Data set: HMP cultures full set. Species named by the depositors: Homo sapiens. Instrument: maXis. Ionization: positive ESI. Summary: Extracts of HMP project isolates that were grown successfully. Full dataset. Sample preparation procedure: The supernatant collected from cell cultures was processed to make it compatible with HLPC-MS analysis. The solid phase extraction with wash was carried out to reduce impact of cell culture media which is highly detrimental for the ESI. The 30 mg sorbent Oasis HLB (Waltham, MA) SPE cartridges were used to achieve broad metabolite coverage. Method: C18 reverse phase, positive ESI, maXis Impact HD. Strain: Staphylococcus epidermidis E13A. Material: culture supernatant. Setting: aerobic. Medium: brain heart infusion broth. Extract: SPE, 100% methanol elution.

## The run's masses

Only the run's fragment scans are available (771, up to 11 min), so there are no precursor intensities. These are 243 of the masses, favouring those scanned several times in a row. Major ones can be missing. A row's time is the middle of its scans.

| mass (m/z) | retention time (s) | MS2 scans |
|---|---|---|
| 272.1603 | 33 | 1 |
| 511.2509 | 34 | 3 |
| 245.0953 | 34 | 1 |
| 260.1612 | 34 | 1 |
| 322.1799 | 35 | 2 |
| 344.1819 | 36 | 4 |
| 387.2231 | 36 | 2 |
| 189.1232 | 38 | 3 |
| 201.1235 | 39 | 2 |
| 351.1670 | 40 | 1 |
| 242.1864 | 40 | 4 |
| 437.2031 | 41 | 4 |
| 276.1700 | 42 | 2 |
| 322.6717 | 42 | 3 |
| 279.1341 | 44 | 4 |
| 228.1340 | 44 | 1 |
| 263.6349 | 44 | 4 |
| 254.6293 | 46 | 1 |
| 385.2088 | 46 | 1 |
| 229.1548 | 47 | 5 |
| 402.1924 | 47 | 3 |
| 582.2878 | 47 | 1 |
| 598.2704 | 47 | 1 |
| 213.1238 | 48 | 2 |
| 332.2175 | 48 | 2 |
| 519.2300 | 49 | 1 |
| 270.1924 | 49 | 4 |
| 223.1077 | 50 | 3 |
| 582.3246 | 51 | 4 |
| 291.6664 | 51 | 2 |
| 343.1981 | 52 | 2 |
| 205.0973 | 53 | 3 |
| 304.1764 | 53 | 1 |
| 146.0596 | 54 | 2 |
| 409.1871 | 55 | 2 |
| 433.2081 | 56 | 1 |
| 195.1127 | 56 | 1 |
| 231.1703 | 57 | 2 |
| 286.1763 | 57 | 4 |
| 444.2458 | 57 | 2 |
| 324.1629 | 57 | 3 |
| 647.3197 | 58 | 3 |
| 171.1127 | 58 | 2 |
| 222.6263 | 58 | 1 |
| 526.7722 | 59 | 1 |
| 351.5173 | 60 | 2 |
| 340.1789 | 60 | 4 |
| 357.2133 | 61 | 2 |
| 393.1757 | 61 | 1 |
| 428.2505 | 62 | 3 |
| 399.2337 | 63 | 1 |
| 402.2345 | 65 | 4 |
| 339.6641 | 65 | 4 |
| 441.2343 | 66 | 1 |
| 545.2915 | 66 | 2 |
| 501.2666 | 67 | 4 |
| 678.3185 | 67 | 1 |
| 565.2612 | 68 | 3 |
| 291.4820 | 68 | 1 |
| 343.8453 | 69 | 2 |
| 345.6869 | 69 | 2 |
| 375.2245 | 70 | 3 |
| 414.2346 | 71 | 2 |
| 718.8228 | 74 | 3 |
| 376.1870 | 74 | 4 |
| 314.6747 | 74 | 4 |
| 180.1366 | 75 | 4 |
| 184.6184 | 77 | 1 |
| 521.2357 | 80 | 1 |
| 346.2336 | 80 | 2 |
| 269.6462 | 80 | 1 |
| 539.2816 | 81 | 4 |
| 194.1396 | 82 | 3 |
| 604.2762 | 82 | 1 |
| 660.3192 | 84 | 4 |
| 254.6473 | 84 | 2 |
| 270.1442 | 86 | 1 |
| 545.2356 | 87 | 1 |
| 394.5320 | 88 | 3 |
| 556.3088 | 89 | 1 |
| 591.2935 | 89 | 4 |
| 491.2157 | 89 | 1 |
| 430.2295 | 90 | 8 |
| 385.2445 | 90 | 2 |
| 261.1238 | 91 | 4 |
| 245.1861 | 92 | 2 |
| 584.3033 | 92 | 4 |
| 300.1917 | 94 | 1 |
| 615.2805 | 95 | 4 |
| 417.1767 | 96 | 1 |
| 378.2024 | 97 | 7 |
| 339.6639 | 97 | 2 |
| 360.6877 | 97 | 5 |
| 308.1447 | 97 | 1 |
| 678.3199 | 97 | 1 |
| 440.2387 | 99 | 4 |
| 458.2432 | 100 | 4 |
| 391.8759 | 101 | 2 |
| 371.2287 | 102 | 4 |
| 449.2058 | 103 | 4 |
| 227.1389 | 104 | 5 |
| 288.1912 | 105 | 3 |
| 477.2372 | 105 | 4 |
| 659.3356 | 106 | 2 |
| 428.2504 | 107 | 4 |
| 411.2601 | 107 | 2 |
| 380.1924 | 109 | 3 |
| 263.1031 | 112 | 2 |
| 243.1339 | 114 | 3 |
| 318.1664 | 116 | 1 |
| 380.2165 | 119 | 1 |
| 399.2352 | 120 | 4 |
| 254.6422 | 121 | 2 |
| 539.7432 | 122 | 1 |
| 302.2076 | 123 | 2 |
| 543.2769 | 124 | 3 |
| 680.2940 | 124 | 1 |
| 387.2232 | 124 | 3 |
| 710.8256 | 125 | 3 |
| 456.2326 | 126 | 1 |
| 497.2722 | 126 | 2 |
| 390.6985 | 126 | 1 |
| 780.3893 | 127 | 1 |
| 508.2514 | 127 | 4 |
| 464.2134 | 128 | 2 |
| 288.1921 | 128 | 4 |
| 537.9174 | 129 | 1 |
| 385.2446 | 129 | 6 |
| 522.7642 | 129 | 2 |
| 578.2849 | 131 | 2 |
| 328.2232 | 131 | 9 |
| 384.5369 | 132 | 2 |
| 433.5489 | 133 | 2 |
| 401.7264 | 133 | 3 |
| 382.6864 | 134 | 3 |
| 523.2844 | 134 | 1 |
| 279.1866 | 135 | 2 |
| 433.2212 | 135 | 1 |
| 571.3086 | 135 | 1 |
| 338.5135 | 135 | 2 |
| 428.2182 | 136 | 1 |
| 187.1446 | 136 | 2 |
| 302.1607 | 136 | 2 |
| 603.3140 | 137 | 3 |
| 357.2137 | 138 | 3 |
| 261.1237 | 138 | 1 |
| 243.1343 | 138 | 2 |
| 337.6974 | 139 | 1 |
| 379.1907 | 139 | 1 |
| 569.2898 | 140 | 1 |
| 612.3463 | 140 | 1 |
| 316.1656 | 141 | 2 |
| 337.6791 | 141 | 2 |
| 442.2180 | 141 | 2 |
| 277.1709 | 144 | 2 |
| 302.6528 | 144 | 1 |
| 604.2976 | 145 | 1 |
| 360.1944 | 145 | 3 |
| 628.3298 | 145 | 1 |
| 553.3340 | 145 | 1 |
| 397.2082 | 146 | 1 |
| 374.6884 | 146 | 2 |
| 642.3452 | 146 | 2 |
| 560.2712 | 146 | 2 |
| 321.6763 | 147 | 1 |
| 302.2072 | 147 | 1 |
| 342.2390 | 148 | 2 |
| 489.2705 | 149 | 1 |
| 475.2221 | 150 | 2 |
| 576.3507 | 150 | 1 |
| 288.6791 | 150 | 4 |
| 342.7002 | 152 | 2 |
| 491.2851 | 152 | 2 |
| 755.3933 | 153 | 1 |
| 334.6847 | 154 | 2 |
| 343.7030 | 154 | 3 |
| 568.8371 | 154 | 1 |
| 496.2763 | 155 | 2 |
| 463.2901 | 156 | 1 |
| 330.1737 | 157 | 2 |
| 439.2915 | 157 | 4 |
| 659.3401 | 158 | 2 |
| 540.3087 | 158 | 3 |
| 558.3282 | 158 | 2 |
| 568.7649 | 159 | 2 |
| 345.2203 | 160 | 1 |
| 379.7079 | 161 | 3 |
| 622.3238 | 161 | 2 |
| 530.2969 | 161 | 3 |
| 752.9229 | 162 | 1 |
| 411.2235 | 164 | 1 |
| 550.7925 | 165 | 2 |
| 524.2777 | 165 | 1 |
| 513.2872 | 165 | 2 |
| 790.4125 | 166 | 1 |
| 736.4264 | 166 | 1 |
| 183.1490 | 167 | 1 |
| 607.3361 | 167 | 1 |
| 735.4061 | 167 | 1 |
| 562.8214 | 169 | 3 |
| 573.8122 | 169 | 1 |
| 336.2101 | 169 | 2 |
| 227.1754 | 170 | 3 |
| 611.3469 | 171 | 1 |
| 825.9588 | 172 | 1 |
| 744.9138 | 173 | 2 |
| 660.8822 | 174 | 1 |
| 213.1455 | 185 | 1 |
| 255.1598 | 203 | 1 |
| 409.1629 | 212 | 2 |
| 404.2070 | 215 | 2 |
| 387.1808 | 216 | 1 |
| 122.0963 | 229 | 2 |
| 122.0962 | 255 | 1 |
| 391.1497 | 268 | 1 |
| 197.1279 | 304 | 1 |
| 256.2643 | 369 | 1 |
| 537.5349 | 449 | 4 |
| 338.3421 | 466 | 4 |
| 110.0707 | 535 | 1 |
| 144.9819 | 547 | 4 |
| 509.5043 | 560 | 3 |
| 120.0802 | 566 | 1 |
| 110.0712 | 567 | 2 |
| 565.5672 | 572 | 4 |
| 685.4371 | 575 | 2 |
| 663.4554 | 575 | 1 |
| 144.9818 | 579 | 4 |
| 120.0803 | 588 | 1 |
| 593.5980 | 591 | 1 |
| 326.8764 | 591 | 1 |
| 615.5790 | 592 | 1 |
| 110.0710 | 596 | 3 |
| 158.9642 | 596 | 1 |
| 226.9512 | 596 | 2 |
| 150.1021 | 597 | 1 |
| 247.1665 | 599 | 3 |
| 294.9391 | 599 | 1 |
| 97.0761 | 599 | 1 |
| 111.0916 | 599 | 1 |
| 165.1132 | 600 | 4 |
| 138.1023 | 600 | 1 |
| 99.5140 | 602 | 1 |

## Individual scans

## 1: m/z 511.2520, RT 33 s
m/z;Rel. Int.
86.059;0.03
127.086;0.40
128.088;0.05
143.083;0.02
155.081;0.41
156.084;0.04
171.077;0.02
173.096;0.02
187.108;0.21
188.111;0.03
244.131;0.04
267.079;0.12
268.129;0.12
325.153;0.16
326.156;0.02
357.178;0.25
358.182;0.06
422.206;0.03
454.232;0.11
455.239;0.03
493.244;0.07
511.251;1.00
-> Tentatively CC(NC(=O)C1CCCN1C(=O)CNC(=O)C1CC(O)CN1C(=O)C1CCCN1C(=O)CN)C(=O)O or a related isomer (C22H34N6O8, [M+H]+). Likely class: Polypeptides.
Fragment ions: 86.059 C4H8NO+; 127.086 C6H11N2O+; 155.081 C7H11N2O2+; 171.077 C7H11N2O3+; 173.096 C12H13O+; 187.108 C8H15N2O3+; 268.129 C12H18N3O4+; 325.153 C19H21N2O3+; 511.251 C22H35N6O8+ (precursor)

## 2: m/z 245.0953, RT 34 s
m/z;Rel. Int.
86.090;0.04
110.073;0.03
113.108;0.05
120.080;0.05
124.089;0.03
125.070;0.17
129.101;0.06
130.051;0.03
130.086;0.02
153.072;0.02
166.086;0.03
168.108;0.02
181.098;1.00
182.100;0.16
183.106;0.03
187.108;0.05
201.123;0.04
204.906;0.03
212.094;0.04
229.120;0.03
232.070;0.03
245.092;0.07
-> Tentatively Cyclo(L-Pro-OMet), C[S+]([O-])CCC1NC(=O)C2CCCN2C1=O or a related isomer (C10H16N2O3S, [M+H]+). Likely class: Carboxylic acids and derivatives.
Fragment ions: 113.108 C6H13N2+; 120.080 C8H10N+; 125.070 C6H9N2O+; 129.101 C6H13N2O+; 181.098 C9H13N2O2+ (CH4OS lost); 187.108 C8H15N2O3+ (C2H2S lost); 245.092 C10H17N2O3S+ (precursor)

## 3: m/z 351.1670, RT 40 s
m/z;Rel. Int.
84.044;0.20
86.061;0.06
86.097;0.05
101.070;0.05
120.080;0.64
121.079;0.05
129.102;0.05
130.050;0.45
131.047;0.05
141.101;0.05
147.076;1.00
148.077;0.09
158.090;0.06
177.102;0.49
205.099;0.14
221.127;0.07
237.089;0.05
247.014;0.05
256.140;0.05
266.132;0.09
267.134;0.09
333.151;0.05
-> Likely Gly-Phe-Gln, NCC(=O)NC(Cc1ccccc1)C(=O)NC(CCC(N)=O)C(=O)O or a close isomer (C16H22N4O5, [M+H]+). Likely class: Carboxylic acids and derivatives.
Fragment ions: 84.044 C4H6NO+; 86.061 C4H8NO+; 86.097 C5H12N+; 101.070 C4H9N2O+; 120.080 C8H10N+; 129.102 C6H13N2O+; 130.050 C5H8NO3+; 141.101 C7H13N2O+; 147.076 C5H11N2O3+; 177.102 C10H13N2O+; 221.127 C12H17N2O2+; 267.134 C13H19N2O4+ (C3H4N2O lost)

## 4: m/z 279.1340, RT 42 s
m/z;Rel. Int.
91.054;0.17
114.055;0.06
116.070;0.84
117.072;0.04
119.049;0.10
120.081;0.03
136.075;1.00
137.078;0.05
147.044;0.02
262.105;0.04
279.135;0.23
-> tyrosyl-proline, C14H18N2O4, [M+H]+, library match (level 2). SMILES NC(Cc1ccc(O)cc1)C(=O)N1CCCC1C(=O)O.
Fragment ions: 91.054 C7H7+ benzyl/tropylium; 114.055 C5H8NO2+ (*N1CCCC1C(=O)O); 116.070 C5H10NO2+ (*N1CCCC1C(=O)O); 119.049 C8H7O+; 120.081 C8H10N+ phenylalanine immonium; 136.075 C8H10NO+ tyrosine immonium; 147.044 C9H7O2+; 262.105 C14H16NO4+ (NH3 lost); 279.135 C14H19N2O4+ (precursor)

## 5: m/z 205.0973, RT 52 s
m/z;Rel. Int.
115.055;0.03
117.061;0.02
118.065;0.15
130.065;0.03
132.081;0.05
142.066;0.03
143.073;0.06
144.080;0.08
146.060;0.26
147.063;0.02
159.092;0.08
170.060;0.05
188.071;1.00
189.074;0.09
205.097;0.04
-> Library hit: Tryptophan; C11H12N2O2; [M+H]+; NC(Cc1c[nH]c2ccccc12)C(=O)O. Ambiguous: O=C(O)CNCc1c[nH]c2ccccc12 fits too.
Fragment ions: 115.055 C9H7+ (C2H6N2O2 lost); 118.065 C8H8N+ (C3H5NO2 lost); 130.065 C9H8N+ (C2H5NO2 lost); 132.081 C9H10N+ (C2H3NO2 lost); 142.066 C10H8N+ (CH5NO2 lost); 144.080 C10H10N+ (CH3NO2 lost); 146.060 C9H8NO+ (C2H5NO lost); 159.092 C10H11N2+ (CH2O2 lost); 170.060 C11H8NO+ (H2O + NH3 lost); 188.071 C11H10NO2+ (NH3 lost); 205.097 C11H13N2O2+ (precursor)

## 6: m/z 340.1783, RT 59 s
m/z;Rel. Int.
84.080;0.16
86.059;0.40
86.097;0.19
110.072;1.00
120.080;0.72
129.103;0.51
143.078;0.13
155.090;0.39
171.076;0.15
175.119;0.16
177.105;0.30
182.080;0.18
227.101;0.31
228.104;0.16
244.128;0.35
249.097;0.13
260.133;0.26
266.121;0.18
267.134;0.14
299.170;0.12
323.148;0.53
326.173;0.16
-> Likely Alogliptin, Cn1c(=O)cc(N2CCCC(N)C2)n(Cc2ccccc2C#N)c1=O or a close isomer (C18H21N5O2, [M+H]+). A better scan would help confirm this.
Fragment ions: 84.080 C5H10N+; 86.059 C4H8NO+; 86.097 C5H12N+; 110.072 C5H8N3+; 120.080 C8H10N+; 129.103 C6H13N2O+; 171.076 C5H9N5O2+•; 175.119 C6H15N4O2+; 182.080 C7H10N4O2+•; 323.148 C18H19N4O2+ (NH3 lost)
Ranked candidates for C18H21N5O2 [M+H]+: Alogliptin, Cn1c(=O)cc(N2CCCC(N)C2)n(Cc2ccccc2C#N)c1=O: 40%; something else: 60%

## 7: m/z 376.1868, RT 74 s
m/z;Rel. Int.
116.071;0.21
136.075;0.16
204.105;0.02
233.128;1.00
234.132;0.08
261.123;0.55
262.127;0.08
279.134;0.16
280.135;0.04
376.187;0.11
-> Likely Pro-Tyr-Pro, O=C(NC(Cc1ccc(O)cc1)C(=O)N1CCCC1C(=O)O)C1CCCN1 or a close isomer (C19H25N3O5, [M+H]+).
Fragment ions: 116.071 C5H10NO2+; 136.075 C8H10NO+; 233.128 C13H17N2O2+; 261.123 C14H17N2O3+; 279.134 C14H19N2O4+ (C5H7NO lost); 376.187 C19H26N3O5+ (precursor)

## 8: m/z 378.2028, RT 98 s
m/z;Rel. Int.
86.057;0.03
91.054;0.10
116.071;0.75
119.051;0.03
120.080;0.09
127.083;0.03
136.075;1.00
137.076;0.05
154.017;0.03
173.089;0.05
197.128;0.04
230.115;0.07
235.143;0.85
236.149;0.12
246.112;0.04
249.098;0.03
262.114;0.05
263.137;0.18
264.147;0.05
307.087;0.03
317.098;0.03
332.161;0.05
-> Likely Tyr-Val-Pro, CC(C)C(NC(=O)C(N)Cc1ccc(O)cc1)C(=O)N1CCCC1C(=O)O or a close isomer (C19H27N3O5, [M+H]+). Likely class: Carboxylic acids and derivatives.
Fragment ions: 91.054 C7H7+; 116.071 C5H10NO2+; 120.080 C8H10N+; 136.075 C8H10NO+; 197.128 C10H17N2O2+; 230.115 C14H16NO2+; 235.143 C13H19N2O2+; 263.137 C14H19N2O3+

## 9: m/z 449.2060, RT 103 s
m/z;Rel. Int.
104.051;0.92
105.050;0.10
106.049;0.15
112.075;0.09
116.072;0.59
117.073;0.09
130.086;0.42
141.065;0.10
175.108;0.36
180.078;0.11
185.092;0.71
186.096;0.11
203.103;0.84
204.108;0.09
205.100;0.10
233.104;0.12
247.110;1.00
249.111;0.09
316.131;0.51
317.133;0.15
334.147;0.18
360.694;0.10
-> Likely CSCCC(NC(=O)C(NC(=O)C(N)C(C)O)C(C)O)C(=O)N1CCCC1C(=O)O or a close isomer (C18H32N4O7S, [M+H]+). Likely class: Carboxylic acids and derivatives.
Fragment ions: 106.049 C3H8NO3+; 112.075 C6H10NO+; 130.086 C6H12NO2+; 141.065 C6H9N2O2+; 175.108 C7H15N2O3+; 180.078 C5H14N3O2S+; 185.092 C8H13N2O3+; 203.103 C8H15N2O4+; 247.110 C10H19N2O3S+; 249.111 C14H17O4+

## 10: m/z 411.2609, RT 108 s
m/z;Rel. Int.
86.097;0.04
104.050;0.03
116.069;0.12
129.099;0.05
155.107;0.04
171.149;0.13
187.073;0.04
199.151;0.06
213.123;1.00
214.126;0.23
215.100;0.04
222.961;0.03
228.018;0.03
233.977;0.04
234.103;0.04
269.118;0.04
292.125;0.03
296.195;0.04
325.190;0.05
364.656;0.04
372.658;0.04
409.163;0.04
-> Likely CC(C)C(N)C(=O)NC(C(=O)N1CCCC1C(=O)N1CCCC1C(=O)O)C(C)C or a close isomer (C20H34N4O5, [M+H]+).
Fragment ions: 86.097 C5H12N+; 155.107 C9H15O2+; 171.149 C9H19N2O+; 213.123 C10H17N2O3+

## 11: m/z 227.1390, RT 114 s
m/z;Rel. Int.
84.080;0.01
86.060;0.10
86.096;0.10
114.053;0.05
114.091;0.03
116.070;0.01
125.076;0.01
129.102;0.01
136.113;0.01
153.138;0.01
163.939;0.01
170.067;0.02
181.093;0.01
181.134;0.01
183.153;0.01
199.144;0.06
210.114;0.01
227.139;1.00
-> C11H18N2O3, seen as [M+H]+. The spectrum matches cyclo(L-Leu-L-4-Hyp), C12CC(O)CN1C(=O)C(CC(C)C)NC2=O (MSI level 2). A positional isomer or stereoisomer could give the same spectrum.
Fragment ions: 86.060 C4H8NO+; 86.096 C5H12N+; 114.091 C6H12NO+; 153.138 C9H17N2+ (C2H2O3 lost); 181.134 C10H17N2O+ (CH2O2 lost); 199.144 C10H19N2O2+ (CO lost); 227.139 C11H19N2O3+ (precursor)

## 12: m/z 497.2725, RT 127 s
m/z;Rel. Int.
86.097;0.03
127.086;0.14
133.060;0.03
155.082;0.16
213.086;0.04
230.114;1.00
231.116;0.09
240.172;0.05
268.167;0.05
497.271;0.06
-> Tentatively CCC(C)C(NC(=O)C1CCCN1C(=O)CN)C(=O)N1CCCC1C(=O)NC(CC(N)=O)C(=O)O or a related isomer (C22H36N6O7, [M+H]+). Likely class: Polypeptides.
Fragment ions: 127.086 C6H11N2O+; 155.082 C7H11N2O2+; 230.114 C9H16N3O4+; 497.271 C22H37N6O7+ (precursor)

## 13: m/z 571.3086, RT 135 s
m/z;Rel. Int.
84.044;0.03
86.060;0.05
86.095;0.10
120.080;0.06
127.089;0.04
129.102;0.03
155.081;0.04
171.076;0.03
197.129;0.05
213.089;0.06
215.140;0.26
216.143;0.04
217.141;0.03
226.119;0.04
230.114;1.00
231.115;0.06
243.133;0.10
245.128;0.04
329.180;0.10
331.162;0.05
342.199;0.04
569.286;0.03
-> Tentatively CCC(C)C(NC(=O)C(N)CCC(=O)O)C(=O)NC(C(=O)N1CCCC1C(=O)NC(CC(N)=O)C(=O)O)C(C)C or a related isomer (C25H42N6O9, [M+H]+).
Fragment ions: 86.060 C4H8NO+; 86.095 C5H12N+; 120.080 C8H10N+; 197.129 C10H17N2O2+; 213.089 C10H9N6+; 215.140 C10H19N2O3+; 230.114 C9H16N3O4+; 245.128 C14H17N2O2+
Ranked candidates for C25H42N6O9 [M+H]+: CCC(C)C(NC(=O)C(N)CCC(=O)O)C(=O)NC(C(=O)N1CCCC1C(=O)NC(CC(N)=O)C(=O)O)C(C)C: 13%; something else: 87%

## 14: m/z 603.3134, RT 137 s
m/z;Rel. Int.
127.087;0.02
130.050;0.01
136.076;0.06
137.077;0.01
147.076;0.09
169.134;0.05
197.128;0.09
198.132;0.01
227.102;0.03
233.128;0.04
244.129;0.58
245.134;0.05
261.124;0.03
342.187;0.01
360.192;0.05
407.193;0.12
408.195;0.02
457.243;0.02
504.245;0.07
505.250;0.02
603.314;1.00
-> Likely CC(C)C(N)C(=O)N1CCCC1C(=O)NC(Cc1ccc(O)cc1)C(=O)N1CCCC1C(=O)NC(CCC(N)=O)C(=O)O or a close isomer (C29H42N6O8, [M+H]+).
Fragment ions: 136.076 C8H10NO+; 147.076 C5H11N2O3+; 169.134 C9H17N2O+; 197.128 C10H17N2O2+; 233.128 C13H17N2O2+; 244.129 C10H18N3O4+; 261.124 C14H17N2O3+; 360.192 C19H26N3O4+; 504.245 C24H34N5O7+ (C5H9NO lost); 603.314 C29H43N6O8+ (precursor)

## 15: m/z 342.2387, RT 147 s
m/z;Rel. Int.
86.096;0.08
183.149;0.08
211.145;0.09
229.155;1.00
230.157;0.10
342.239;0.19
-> diprotin A, C17H31N3O4, [M+H]+, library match (level 2). SMILES CCC(C)C(N)C(=O)N1CCCC1C(=O)NC(C(=O)O)C(C)CC Regioisomers cannot be ruled out by MS2.
Fragment ions: 86.096 C5H12N+; 183.149 C10H19N2O+; 229.155 C11H21N2O3+; 342.239 C17H32N3O4+ (precursor)

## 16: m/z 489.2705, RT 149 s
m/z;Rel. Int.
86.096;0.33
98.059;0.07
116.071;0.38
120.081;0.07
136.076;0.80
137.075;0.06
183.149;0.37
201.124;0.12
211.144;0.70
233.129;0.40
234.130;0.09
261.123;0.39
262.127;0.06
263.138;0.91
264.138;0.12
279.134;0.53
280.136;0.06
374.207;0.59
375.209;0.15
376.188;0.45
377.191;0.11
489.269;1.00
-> Tentatively CC(C)CC(N)C(=O)N1CCCC1C(=O)NC(Cc1ccc(O)cc1)C(=O)N1CCCC1C(=O)O or a related isomer (C25H36N4O6, [M+H]+). Likely class: Polypeptides. A better scan would help confirm this.
Fragment ions: 86.096 C5H12N+; 98.059 C5H8NO+; 116.071 C5H10NO2+; 120.081 C8H10N+; 136.076 C8H10NO+; 183.149 C10H19N2O+; 201.124 C9H17N2O3+; 211.144 C11H19N2O2+; 233.129 C13H17N2O2+; 261.123 C14H17N2O3+; 263.138 C14H19N2O3+; 264.138 C18H18NO+; 279.134 C14H19N2O4+; 374.207 C20H28N3O4+; 489.269 C25H37N4O6+ (precursor)
Ranked candidates for C25H36N4O6 [M+H]+: CC(C)CC(N)C(=O)N1CCCC1C(=O)NC(Cc1ccc(O)cc1)C(=O)N1CCCC1C(=O)O: 30%; CCC(C)C(N)C(=O)N1CCCC1C(=O)NC(Cc1ccc(O)cc1)C(=O)N1CCCC1C(=O)O (in silico): 5%; something else: 65%

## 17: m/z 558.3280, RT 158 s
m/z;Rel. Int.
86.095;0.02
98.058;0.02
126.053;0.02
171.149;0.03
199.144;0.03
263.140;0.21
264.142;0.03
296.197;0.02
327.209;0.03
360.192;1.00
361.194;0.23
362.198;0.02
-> Likely CC(C)C(N)C(=O)NC(C(=O)N1CCCC1C(=O)N1CCCC1C(=O)NC(Cc1ccccc1)C(=O)O)C(C)C or a close isomer (C29H43N5O6, [M+H]+). Likely class: Polypeptides.
Fragment ions: 263.140 C14H19N2O3+; 360.192 C19H26N3O4+

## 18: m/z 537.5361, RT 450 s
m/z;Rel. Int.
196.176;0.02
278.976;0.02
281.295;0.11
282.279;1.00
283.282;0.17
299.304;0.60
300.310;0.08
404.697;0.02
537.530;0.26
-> Tentatively N-[2-(hexadecanoylamino)ethyl]hexadecanamide, CCCCCCCCCCCCCCCC(=O)NCCNC(=O)CCCCCCCCCCCCCCC or a related isomer (C34H68N2O2, [M+H]+). Likely class: Fatty Acyls.
Fragment ions: 281.295 C18H37N2+; 282.279 C18H36NO+; 299.304 C18H39N2O+; 537.530 C34H69N2O2+ (precursor)

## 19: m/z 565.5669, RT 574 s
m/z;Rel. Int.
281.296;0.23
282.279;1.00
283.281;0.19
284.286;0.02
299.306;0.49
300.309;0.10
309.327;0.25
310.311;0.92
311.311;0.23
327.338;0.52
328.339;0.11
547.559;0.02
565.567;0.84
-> Likely N-[2-(hexadecanoylamino)ethyl]octadecanamide, CCCCCCCCCCCCCCCCCC(=O)NCCNC(=O)CCCCCCCCCCCCCCC or a close isomer (C36H72N2O2, [M+H]+). Likely class: Fatty Acyls.
Fragment ions: 281.296 C18H37N2+; 282.279 C18H36NO+; 299.306 C18H39N2O+; 309.327 C20H41N2+; 310.311 C20H40NO+; 327.338 C20H43N2O+; 565.567 C36H73N2O2+ (precursor)

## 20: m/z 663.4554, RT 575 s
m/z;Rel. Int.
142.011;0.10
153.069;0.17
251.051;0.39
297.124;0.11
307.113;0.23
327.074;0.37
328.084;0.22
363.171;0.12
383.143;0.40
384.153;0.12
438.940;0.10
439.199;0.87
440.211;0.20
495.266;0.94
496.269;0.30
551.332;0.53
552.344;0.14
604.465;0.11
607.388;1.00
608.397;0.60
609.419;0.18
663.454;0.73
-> C42H63O4P, [M+H]+: Tris(2,4-di-tert-butylphenyl)phosphate or an isomer (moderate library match). CC(C)(C)c1ccc(OP(=O)(Oc2ccc(C(C)(C)C)cc2C(C)(C)C)Oc2ccc(C(C)(C)C)cc2C(C)(C)C)c(C(C)(C)C)c1. Class: Organic phosphoric acids and derivatives.
Fragment ions: 328.084 C18H17O4P+•; 439.199 C26H32O4P+; 440.211 C26H33O4P+•; 495.266 C30H40O4P+; 607.388 C38H56O4P+ (C4H8 lost); 608.397 C38H57O4P+•; 663.454 C42H64O4P+ (precursor)

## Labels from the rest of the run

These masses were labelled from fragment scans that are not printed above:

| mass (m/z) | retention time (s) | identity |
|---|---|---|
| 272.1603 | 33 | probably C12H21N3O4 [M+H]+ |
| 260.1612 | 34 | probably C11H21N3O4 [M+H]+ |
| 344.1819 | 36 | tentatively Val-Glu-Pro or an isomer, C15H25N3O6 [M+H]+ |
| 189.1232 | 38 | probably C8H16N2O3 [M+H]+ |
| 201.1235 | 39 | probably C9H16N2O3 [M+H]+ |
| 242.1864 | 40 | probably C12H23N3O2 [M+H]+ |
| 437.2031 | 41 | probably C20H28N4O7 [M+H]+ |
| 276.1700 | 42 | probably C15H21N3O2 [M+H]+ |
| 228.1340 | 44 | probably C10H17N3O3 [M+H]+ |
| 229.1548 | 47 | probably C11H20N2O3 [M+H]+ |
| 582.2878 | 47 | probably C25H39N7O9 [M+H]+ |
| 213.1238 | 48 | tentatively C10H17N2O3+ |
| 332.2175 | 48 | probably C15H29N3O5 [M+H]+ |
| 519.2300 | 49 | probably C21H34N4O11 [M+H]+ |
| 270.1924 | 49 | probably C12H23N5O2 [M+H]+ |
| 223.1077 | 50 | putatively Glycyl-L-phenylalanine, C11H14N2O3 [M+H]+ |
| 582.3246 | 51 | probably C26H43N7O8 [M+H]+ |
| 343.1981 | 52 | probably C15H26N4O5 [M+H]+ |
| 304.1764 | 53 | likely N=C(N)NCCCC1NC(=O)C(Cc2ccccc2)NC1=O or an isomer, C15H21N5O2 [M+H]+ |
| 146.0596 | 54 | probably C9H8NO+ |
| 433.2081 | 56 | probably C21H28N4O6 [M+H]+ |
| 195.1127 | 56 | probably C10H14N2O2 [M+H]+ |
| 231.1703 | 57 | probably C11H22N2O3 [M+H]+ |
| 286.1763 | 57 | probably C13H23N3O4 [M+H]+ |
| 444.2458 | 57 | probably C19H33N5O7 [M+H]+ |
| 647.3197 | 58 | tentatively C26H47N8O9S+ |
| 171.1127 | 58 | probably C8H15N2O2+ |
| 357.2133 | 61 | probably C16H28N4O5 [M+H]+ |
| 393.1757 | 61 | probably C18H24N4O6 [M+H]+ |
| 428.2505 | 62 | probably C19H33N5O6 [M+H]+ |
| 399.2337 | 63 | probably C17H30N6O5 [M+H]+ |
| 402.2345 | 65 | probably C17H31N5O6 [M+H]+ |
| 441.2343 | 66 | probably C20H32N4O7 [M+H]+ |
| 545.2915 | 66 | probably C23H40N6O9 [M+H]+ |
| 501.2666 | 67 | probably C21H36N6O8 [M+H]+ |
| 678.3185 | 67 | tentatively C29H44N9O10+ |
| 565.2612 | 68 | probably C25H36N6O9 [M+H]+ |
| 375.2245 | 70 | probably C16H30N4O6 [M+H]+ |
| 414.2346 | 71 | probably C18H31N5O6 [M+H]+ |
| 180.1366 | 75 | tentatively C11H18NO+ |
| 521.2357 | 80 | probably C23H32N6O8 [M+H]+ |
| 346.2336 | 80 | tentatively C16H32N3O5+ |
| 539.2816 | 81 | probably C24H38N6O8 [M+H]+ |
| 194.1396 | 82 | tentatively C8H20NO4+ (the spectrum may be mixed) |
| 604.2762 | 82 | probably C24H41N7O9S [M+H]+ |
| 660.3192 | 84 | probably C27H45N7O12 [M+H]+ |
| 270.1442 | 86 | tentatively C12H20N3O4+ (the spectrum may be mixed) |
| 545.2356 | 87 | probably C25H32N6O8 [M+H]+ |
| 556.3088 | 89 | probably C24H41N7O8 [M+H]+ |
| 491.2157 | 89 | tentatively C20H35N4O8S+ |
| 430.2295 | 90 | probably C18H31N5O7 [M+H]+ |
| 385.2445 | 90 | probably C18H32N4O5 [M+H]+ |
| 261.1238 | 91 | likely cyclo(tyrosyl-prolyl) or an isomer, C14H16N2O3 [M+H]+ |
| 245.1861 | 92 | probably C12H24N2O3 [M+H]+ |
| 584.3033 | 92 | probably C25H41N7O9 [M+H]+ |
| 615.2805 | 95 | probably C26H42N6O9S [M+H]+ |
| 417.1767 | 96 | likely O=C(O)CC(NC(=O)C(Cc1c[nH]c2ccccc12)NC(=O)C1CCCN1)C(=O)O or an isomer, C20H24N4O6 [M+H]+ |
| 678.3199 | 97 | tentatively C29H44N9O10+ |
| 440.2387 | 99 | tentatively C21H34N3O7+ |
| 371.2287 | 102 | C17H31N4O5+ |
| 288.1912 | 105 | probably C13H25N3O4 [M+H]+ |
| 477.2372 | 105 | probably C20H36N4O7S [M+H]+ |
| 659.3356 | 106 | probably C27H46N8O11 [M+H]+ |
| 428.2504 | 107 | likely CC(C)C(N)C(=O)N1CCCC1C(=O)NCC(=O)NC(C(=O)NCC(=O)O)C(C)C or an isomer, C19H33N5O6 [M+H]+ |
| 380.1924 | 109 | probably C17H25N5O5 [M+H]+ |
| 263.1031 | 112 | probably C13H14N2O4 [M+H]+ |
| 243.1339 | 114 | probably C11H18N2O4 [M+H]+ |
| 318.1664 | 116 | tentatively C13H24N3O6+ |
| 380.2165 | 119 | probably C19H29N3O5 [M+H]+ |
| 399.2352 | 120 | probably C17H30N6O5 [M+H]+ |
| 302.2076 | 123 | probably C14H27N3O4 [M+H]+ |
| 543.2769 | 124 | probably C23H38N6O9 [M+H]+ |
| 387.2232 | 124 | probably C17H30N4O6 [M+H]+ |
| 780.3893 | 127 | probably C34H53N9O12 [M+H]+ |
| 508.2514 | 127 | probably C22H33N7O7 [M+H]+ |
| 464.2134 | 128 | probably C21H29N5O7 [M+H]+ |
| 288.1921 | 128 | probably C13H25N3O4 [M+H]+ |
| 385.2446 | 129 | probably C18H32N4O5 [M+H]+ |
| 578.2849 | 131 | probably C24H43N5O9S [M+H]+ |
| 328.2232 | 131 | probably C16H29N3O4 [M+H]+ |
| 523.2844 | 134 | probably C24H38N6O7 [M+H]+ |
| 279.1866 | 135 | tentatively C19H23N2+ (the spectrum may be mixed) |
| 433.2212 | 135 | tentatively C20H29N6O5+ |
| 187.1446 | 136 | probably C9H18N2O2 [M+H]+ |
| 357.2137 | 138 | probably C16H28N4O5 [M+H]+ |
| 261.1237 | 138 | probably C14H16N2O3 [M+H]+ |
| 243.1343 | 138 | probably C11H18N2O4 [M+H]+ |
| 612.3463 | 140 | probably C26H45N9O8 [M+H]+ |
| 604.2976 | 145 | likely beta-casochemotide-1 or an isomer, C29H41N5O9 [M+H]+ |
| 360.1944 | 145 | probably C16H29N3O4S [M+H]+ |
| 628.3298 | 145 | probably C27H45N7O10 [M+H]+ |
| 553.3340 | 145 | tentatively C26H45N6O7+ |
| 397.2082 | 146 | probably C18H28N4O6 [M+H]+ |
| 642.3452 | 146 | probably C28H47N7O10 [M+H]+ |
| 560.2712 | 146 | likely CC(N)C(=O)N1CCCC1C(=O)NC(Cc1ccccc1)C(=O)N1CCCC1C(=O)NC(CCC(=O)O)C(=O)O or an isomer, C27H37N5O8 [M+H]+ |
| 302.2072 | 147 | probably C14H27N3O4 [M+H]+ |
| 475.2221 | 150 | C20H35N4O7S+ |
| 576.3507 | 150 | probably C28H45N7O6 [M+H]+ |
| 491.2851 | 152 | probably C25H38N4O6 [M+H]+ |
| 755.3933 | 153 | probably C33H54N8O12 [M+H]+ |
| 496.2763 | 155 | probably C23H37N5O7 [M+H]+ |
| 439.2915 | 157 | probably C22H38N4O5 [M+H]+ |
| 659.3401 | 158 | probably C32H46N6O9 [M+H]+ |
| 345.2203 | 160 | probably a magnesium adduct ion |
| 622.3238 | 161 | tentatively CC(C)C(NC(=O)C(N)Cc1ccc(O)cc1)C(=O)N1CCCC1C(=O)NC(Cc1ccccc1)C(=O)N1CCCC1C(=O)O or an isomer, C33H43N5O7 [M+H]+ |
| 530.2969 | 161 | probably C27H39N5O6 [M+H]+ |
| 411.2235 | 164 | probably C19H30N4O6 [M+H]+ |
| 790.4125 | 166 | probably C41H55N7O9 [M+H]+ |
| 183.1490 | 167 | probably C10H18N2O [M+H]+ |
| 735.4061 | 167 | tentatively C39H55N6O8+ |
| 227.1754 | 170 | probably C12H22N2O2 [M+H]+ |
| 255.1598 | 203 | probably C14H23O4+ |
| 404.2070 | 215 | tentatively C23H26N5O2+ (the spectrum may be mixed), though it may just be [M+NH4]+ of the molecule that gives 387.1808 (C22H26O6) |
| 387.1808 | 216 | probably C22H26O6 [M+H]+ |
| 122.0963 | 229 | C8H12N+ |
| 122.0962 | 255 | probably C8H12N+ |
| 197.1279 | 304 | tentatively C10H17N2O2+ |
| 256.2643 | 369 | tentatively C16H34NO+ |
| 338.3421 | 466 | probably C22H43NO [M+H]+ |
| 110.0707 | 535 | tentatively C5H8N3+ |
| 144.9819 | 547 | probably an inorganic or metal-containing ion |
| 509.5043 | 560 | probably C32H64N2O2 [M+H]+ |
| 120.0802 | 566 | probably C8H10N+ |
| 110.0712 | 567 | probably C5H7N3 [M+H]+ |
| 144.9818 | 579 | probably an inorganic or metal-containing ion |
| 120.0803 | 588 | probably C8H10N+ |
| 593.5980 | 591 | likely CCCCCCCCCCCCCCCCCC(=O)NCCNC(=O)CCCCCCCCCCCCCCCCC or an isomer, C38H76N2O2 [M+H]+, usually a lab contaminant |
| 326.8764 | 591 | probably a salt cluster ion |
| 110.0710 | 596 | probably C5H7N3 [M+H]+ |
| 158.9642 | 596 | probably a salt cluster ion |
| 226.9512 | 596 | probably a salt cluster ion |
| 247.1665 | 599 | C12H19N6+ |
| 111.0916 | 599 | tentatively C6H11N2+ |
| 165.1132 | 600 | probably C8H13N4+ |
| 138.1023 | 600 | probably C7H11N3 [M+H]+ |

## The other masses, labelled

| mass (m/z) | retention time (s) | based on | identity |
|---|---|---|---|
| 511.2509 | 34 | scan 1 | tentatively CC(NC(=O)C1CCCN1C(=O)CNC(=O)C1CC(O)CN1C(=O)C1CCCN1C(=O)CN)C(=O)O or an isomer, C22H34N6O8 [M+H]+ |
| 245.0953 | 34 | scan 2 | tentatively Cyclo(L-Pro-OMet) or an isomer, C10H16N2O3S [M+H]+ |
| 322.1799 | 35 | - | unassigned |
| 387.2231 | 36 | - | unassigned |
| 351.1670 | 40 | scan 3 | likely Gly-Phe-Gln or an isomer, C16H22N4O5 [M+H]+ |
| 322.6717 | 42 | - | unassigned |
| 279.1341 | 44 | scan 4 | putatively tyrosyl-proline, C14H18N2O4 [M+H]+ |
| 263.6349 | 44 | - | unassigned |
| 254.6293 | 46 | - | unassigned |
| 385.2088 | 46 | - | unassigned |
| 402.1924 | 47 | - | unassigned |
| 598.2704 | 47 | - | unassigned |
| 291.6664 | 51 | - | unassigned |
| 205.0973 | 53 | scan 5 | putatively Tryptophan or an isomer, C11H12N2O2 [M+H]+ |
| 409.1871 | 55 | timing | probably [2M+H]+ of the molecule that gives 205.0973 (putatively Tryptophan or an isomer) |
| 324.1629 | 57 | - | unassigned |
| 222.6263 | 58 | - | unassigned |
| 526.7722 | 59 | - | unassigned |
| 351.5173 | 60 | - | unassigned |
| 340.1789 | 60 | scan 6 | likely Alogliptin or an isomer, C18H21N5O2 [M+H]+ |
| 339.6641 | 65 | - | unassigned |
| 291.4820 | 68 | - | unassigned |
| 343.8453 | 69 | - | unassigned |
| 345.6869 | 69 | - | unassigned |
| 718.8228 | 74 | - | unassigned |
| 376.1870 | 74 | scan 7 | likely Pro-Tyr-Pro or an isomer, C19H25N3O5 [M+H]+ |
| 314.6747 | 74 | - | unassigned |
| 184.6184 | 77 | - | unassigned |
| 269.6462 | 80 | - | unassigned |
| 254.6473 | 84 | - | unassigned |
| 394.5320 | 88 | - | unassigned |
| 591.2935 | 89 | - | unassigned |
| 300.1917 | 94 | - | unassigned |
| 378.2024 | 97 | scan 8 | likely Tyr-Val-Pro or an isomer, C19H27N3O5 [M+H]+ |
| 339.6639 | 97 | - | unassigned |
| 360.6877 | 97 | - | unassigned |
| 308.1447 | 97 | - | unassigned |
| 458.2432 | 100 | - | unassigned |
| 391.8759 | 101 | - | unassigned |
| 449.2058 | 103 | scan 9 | likely CSCCC(NC(=O)C(NC(=O)C(N)C(C)O)C(C)O)C(=O)N1CCCC1C(=O)O or an isomer, C18H32N4O7S [M+H]+ |
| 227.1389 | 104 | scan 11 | putatively cyclo(L-Leu-L-4-Hyp) or an isomer, C11H18N2O3 [M+H]+ |
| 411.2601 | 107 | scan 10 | likely CC(C)C(N)C(=O)NC(C(=O)N1CCCC1C(=O)N1CCCC1C(=O)O)C(C)C or an isomer, C20H34N4O5 [M+H]+ |
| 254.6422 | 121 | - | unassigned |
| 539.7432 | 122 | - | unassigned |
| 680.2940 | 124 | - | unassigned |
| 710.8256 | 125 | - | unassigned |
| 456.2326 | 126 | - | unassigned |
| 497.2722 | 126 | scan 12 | tentatively CCC(C)C(NC(=O)C1CCCN1C(=O)CN)C(=O)N1CCCC1C(=O)NC(CC(N)=O)C(=O)O or an isomer, C22H36N6O7 [M+H]+ |
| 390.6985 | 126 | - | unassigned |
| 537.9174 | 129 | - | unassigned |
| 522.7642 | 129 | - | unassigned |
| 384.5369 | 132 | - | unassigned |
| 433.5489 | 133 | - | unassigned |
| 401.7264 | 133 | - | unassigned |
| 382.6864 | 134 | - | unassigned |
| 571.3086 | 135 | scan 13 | tentatively CCC(C)C(NC(=O)C(N)CCC(=O)O)C(=O)NC(C(=O)N1CCCC1C(=O)NC(CC(N)=O)C(=O)O)C(C)C or an isomer, C25H42N6O9 [M+H]+ |
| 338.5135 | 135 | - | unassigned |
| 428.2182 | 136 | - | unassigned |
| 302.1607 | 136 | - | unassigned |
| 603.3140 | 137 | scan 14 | likely CC(C)C(N)C(=O)N1CCCC1C(=O)NC(Cc1ccc(O)cc1)C(=O)N1CCCC1C(=O)NC(CCC(N)=O)C(=O)O or an isomer, C29H42N6O8 [M+H]+ |
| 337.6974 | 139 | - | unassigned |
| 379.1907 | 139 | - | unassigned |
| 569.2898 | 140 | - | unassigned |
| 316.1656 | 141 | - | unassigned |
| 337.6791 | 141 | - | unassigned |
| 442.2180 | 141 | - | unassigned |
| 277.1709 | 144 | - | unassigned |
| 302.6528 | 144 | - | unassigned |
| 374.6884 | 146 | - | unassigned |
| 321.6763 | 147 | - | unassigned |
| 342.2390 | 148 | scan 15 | putatively diprotin A or an isomer, C17H31N3O4 [M+H]+ |
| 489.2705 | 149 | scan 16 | tentatively CC(C)CC(N)C(=O)N1CCCC1C(=O)NC(Cc1ccc(O)cc1)C(=O)N1CCCC1C(=O)O or an isomer, C25H36N4O6 [M+H]+ |
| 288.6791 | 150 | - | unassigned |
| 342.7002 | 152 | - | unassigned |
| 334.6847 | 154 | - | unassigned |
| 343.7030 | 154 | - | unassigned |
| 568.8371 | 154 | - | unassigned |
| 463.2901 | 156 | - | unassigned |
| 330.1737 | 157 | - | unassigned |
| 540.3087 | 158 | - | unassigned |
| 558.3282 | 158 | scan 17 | likely CC(C)C(N)C(=O)NC(C(=O)N1CCCC1C(=O)N1CCCC1C(=O)NC(Cc1ccccc1)C(=O)O)C(C)C or an isomer, C29H43N5O6 [M+H]+ |
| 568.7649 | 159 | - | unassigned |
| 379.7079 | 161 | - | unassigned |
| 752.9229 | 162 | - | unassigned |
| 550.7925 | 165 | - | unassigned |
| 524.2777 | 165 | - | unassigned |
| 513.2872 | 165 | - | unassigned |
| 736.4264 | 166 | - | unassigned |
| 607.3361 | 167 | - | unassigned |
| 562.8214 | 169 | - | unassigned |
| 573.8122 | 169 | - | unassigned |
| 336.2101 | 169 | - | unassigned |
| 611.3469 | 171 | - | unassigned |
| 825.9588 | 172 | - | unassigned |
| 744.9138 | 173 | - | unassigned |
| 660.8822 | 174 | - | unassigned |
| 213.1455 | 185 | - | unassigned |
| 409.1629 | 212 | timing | probably [M+Na]+ of the molecule that gives 387.1808 (C22H26O6) |
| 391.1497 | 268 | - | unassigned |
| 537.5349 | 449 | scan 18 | tentatively N-[2-(hexadecanoylamino)ethyl]hexadecanamide or an isomer, C34H68N2O2 [M+H]+, usually a lab contaminant |
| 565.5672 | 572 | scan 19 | likely N-[2-(hexadecanoylamino)ethyl]octadecanamide or an isomer, C36H72N2O2 [M+H]+, usually a lab contaminant |
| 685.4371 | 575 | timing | probably [M+Na]+ of the molecule that gives 663.4554 (tentatively Tris(2,4-di-tert-butylphenyl)phosphate or an isomer), usually a lab contaminant |
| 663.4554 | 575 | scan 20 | tentatively Tris(2,4-di-tert-butylphenyl)phosphate or an isomer, C42H63O4P [M+H]+, usually a lab contaminant |
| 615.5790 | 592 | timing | probably [M+Na]+ of the molecule that gives 593.5980 (C38H76N2O2), usually a lab contaminant |
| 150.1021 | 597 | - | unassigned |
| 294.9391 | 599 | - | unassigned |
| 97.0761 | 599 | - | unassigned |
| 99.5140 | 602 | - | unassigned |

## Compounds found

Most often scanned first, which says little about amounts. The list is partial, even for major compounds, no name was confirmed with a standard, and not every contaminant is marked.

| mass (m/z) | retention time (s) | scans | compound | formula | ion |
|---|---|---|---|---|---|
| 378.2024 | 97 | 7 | likely Tyr-Val-Pro or an isomer | C19H27N3O5 | [M+H]+ |
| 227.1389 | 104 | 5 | putatively cyclo(L-Leu-L-4-Hyp) or an isomer | C11H18N2O3 | [M+H]+ |
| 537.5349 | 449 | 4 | tentatively N-[2-(hexadecanoylamino)ethyl]hexadecanamide or an isomer, usually a lab contaminant | C34H68N2O2 | [M+H]+ |
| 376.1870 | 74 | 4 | likely Pro-Tyr-Pro or an isomer | C19H25N3O5 | [M+H]+ |
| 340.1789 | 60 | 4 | likely Alogliptin or an isomer | C18H21N5O2 | [M+H]+ |
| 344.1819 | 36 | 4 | tentatively Val-Glu-Pro or an isomer | C15H25N3O6 | [M+H]+ |
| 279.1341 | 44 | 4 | putatively tyrosyl-proline | C14H18N2O4 | [M+H]+ |
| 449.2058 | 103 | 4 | likely CSCCC(NC(=O)C(NC(=O)C(N)C(C)O)C(C)O)C(=O)N1CCCC1C(=O)O or an isomer | C18H32N4O7S | [M+H]+ |
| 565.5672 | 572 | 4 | likely N-[2-(hexadecanoylamino)ethyl]octadecanamide or an isomer, usually a lab contaminant | C36H72N2O2 | [M+H]+ |
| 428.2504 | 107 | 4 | likely CC(C)C(N)C(=O)N1CCCC1C(=O)NCC(=O)NC(C(=O)NCC(=O)O)C(C)C or an isomer | C19H33N5O6 | [M+H]+ |
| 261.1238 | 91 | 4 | likely cyclo(tyrosyl-prolyl) or an isomer | C14H16N2O3 | [M+H]+ |
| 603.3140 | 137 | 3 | likely CC(C)C(N)C(=O)N1CCCC1C(=O)NC(Cc1ccc(O)cc1)C(=O)N1CCCC1C(=O)NC(CCC(N)=O)C(=O)O or an isomer | C29H42N6O8 | [M+H]+ |
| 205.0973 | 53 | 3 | putatively Tryptophan or an isomer | C11H12N2O2 | [M+H]+ |
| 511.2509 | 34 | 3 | tentatively CC(NC(=O)C1CCCN1C(=O)CNC(=O)C1CC(O)CN1C(=O)C1CCCN1C(=O)CN)C(=O)O or an isomer | C22H34N6O8 | [M+H]+ |
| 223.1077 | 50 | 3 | putatively Glycyl-L-phenylalanine | C11H14N2O3 | [M+H]+ |
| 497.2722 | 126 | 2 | tentatively CCC(C)C(NC(=O)C1CCCN1C(=O)CN)C(=O)N1CCCC1C(=O)NC(CC(N)=O)C(=O)O or an isomer | C22H36N6O7 | [M+H]+ |
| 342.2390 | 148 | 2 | putatively diprotin A or an isomer | C17H31N3O4 | [M+H]+ |
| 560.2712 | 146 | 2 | likely CC(N)C(=O)N1CCCC1C(=O)NC(Cc1ccccc1)C(=O)N1CCCC1C(=O)NC(CCC(=O)O)C(=O)O or an isomer | C27H37N5O8 | [M+H]+ |
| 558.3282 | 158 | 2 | likely CC(C)C(N)C(=O)NC(C(=O)N1CCCC1C(=O)N1CCCC1C(=O)NC(Cc1ccccc1)C(=O)O)C(C)C or an isomer | C29H43N5O6 | [M+H]+ |
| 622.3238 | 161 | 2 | tentatively CC(C)C(NC(=O)C(N)Cc1ccc(O)cc1)C(=O)N1CCCC1C(=O)NC(Cc1ccccc1)C(=O)N1CCCC1C(=O)O or an isomer | C33H43N5O7 | [M+H]+ |
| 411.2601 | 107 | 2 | likely CC(C)C(N)C(=O)NC(C(=O)N1CCCC1C(=O)N1CCCC1C(=O)O)C(C)C or an isomer | C20H34N4O5 | [M+H]+ |
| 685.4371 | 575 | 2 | tentatively Tris(2,4-di-tert-butylphenyl)phosphate or an isomer, usually a lab contaminant | C42H63O4P | probably [M+Na]+ |
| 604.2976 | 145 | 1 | likely beta-casochemotide-1 or an isomer | C29H41N5O9 | [M+H]+ |
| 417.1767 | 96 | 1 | likely O=C(O)CC(NC(=O)C(Cc1c[nH]c2ccccc12)NC(=O)C1CCCN1)C(=O)O or an isomer | C20H24N4O6 | [M+H]+ |
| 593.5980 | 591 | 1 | likely CCCCCCCCCCCCCCCCCC(=O)NCCNC(=O)CCCCCCCCCCCCCCCCC or an isomer, usually a lab contaminant | C38H76N2O2 | [M+H]+ |
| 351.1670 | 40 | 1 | likely Gly-Phe-Gln or an isomer | C16H22N4O5 | [M+H]+ |
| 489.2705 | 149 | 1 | tentatively CC(C)CC(N)C(=O)N1CCCC1C(=O)NC(Cc1ccc(O)cc1)C(=O)N1CCCC1C(=O)O or an isomer | C25H36N4O6 | [M+H]+ |
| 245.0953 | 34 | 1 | tentatively Cyclo(L-Pro-OMet) or an isomer | C10H16N2O3S | [M+H]+ |
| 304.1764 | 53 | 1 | likely N=C(N)NCCCC1NC(=O)C(Cc2ccccc2)NC1=O or an isomer | C15H21N5O2 | [M+H]+ |
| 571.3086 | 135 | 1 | tentatively CCC(C)C(NC(=O)C(N)CCC(=O)O)C(=O)NC(C(=O)N1CCCC1C(=O)NC(CC(N)=O)C(=O)O)C(C)C or an isomer | C25H42N6O9 | [M+H]+ |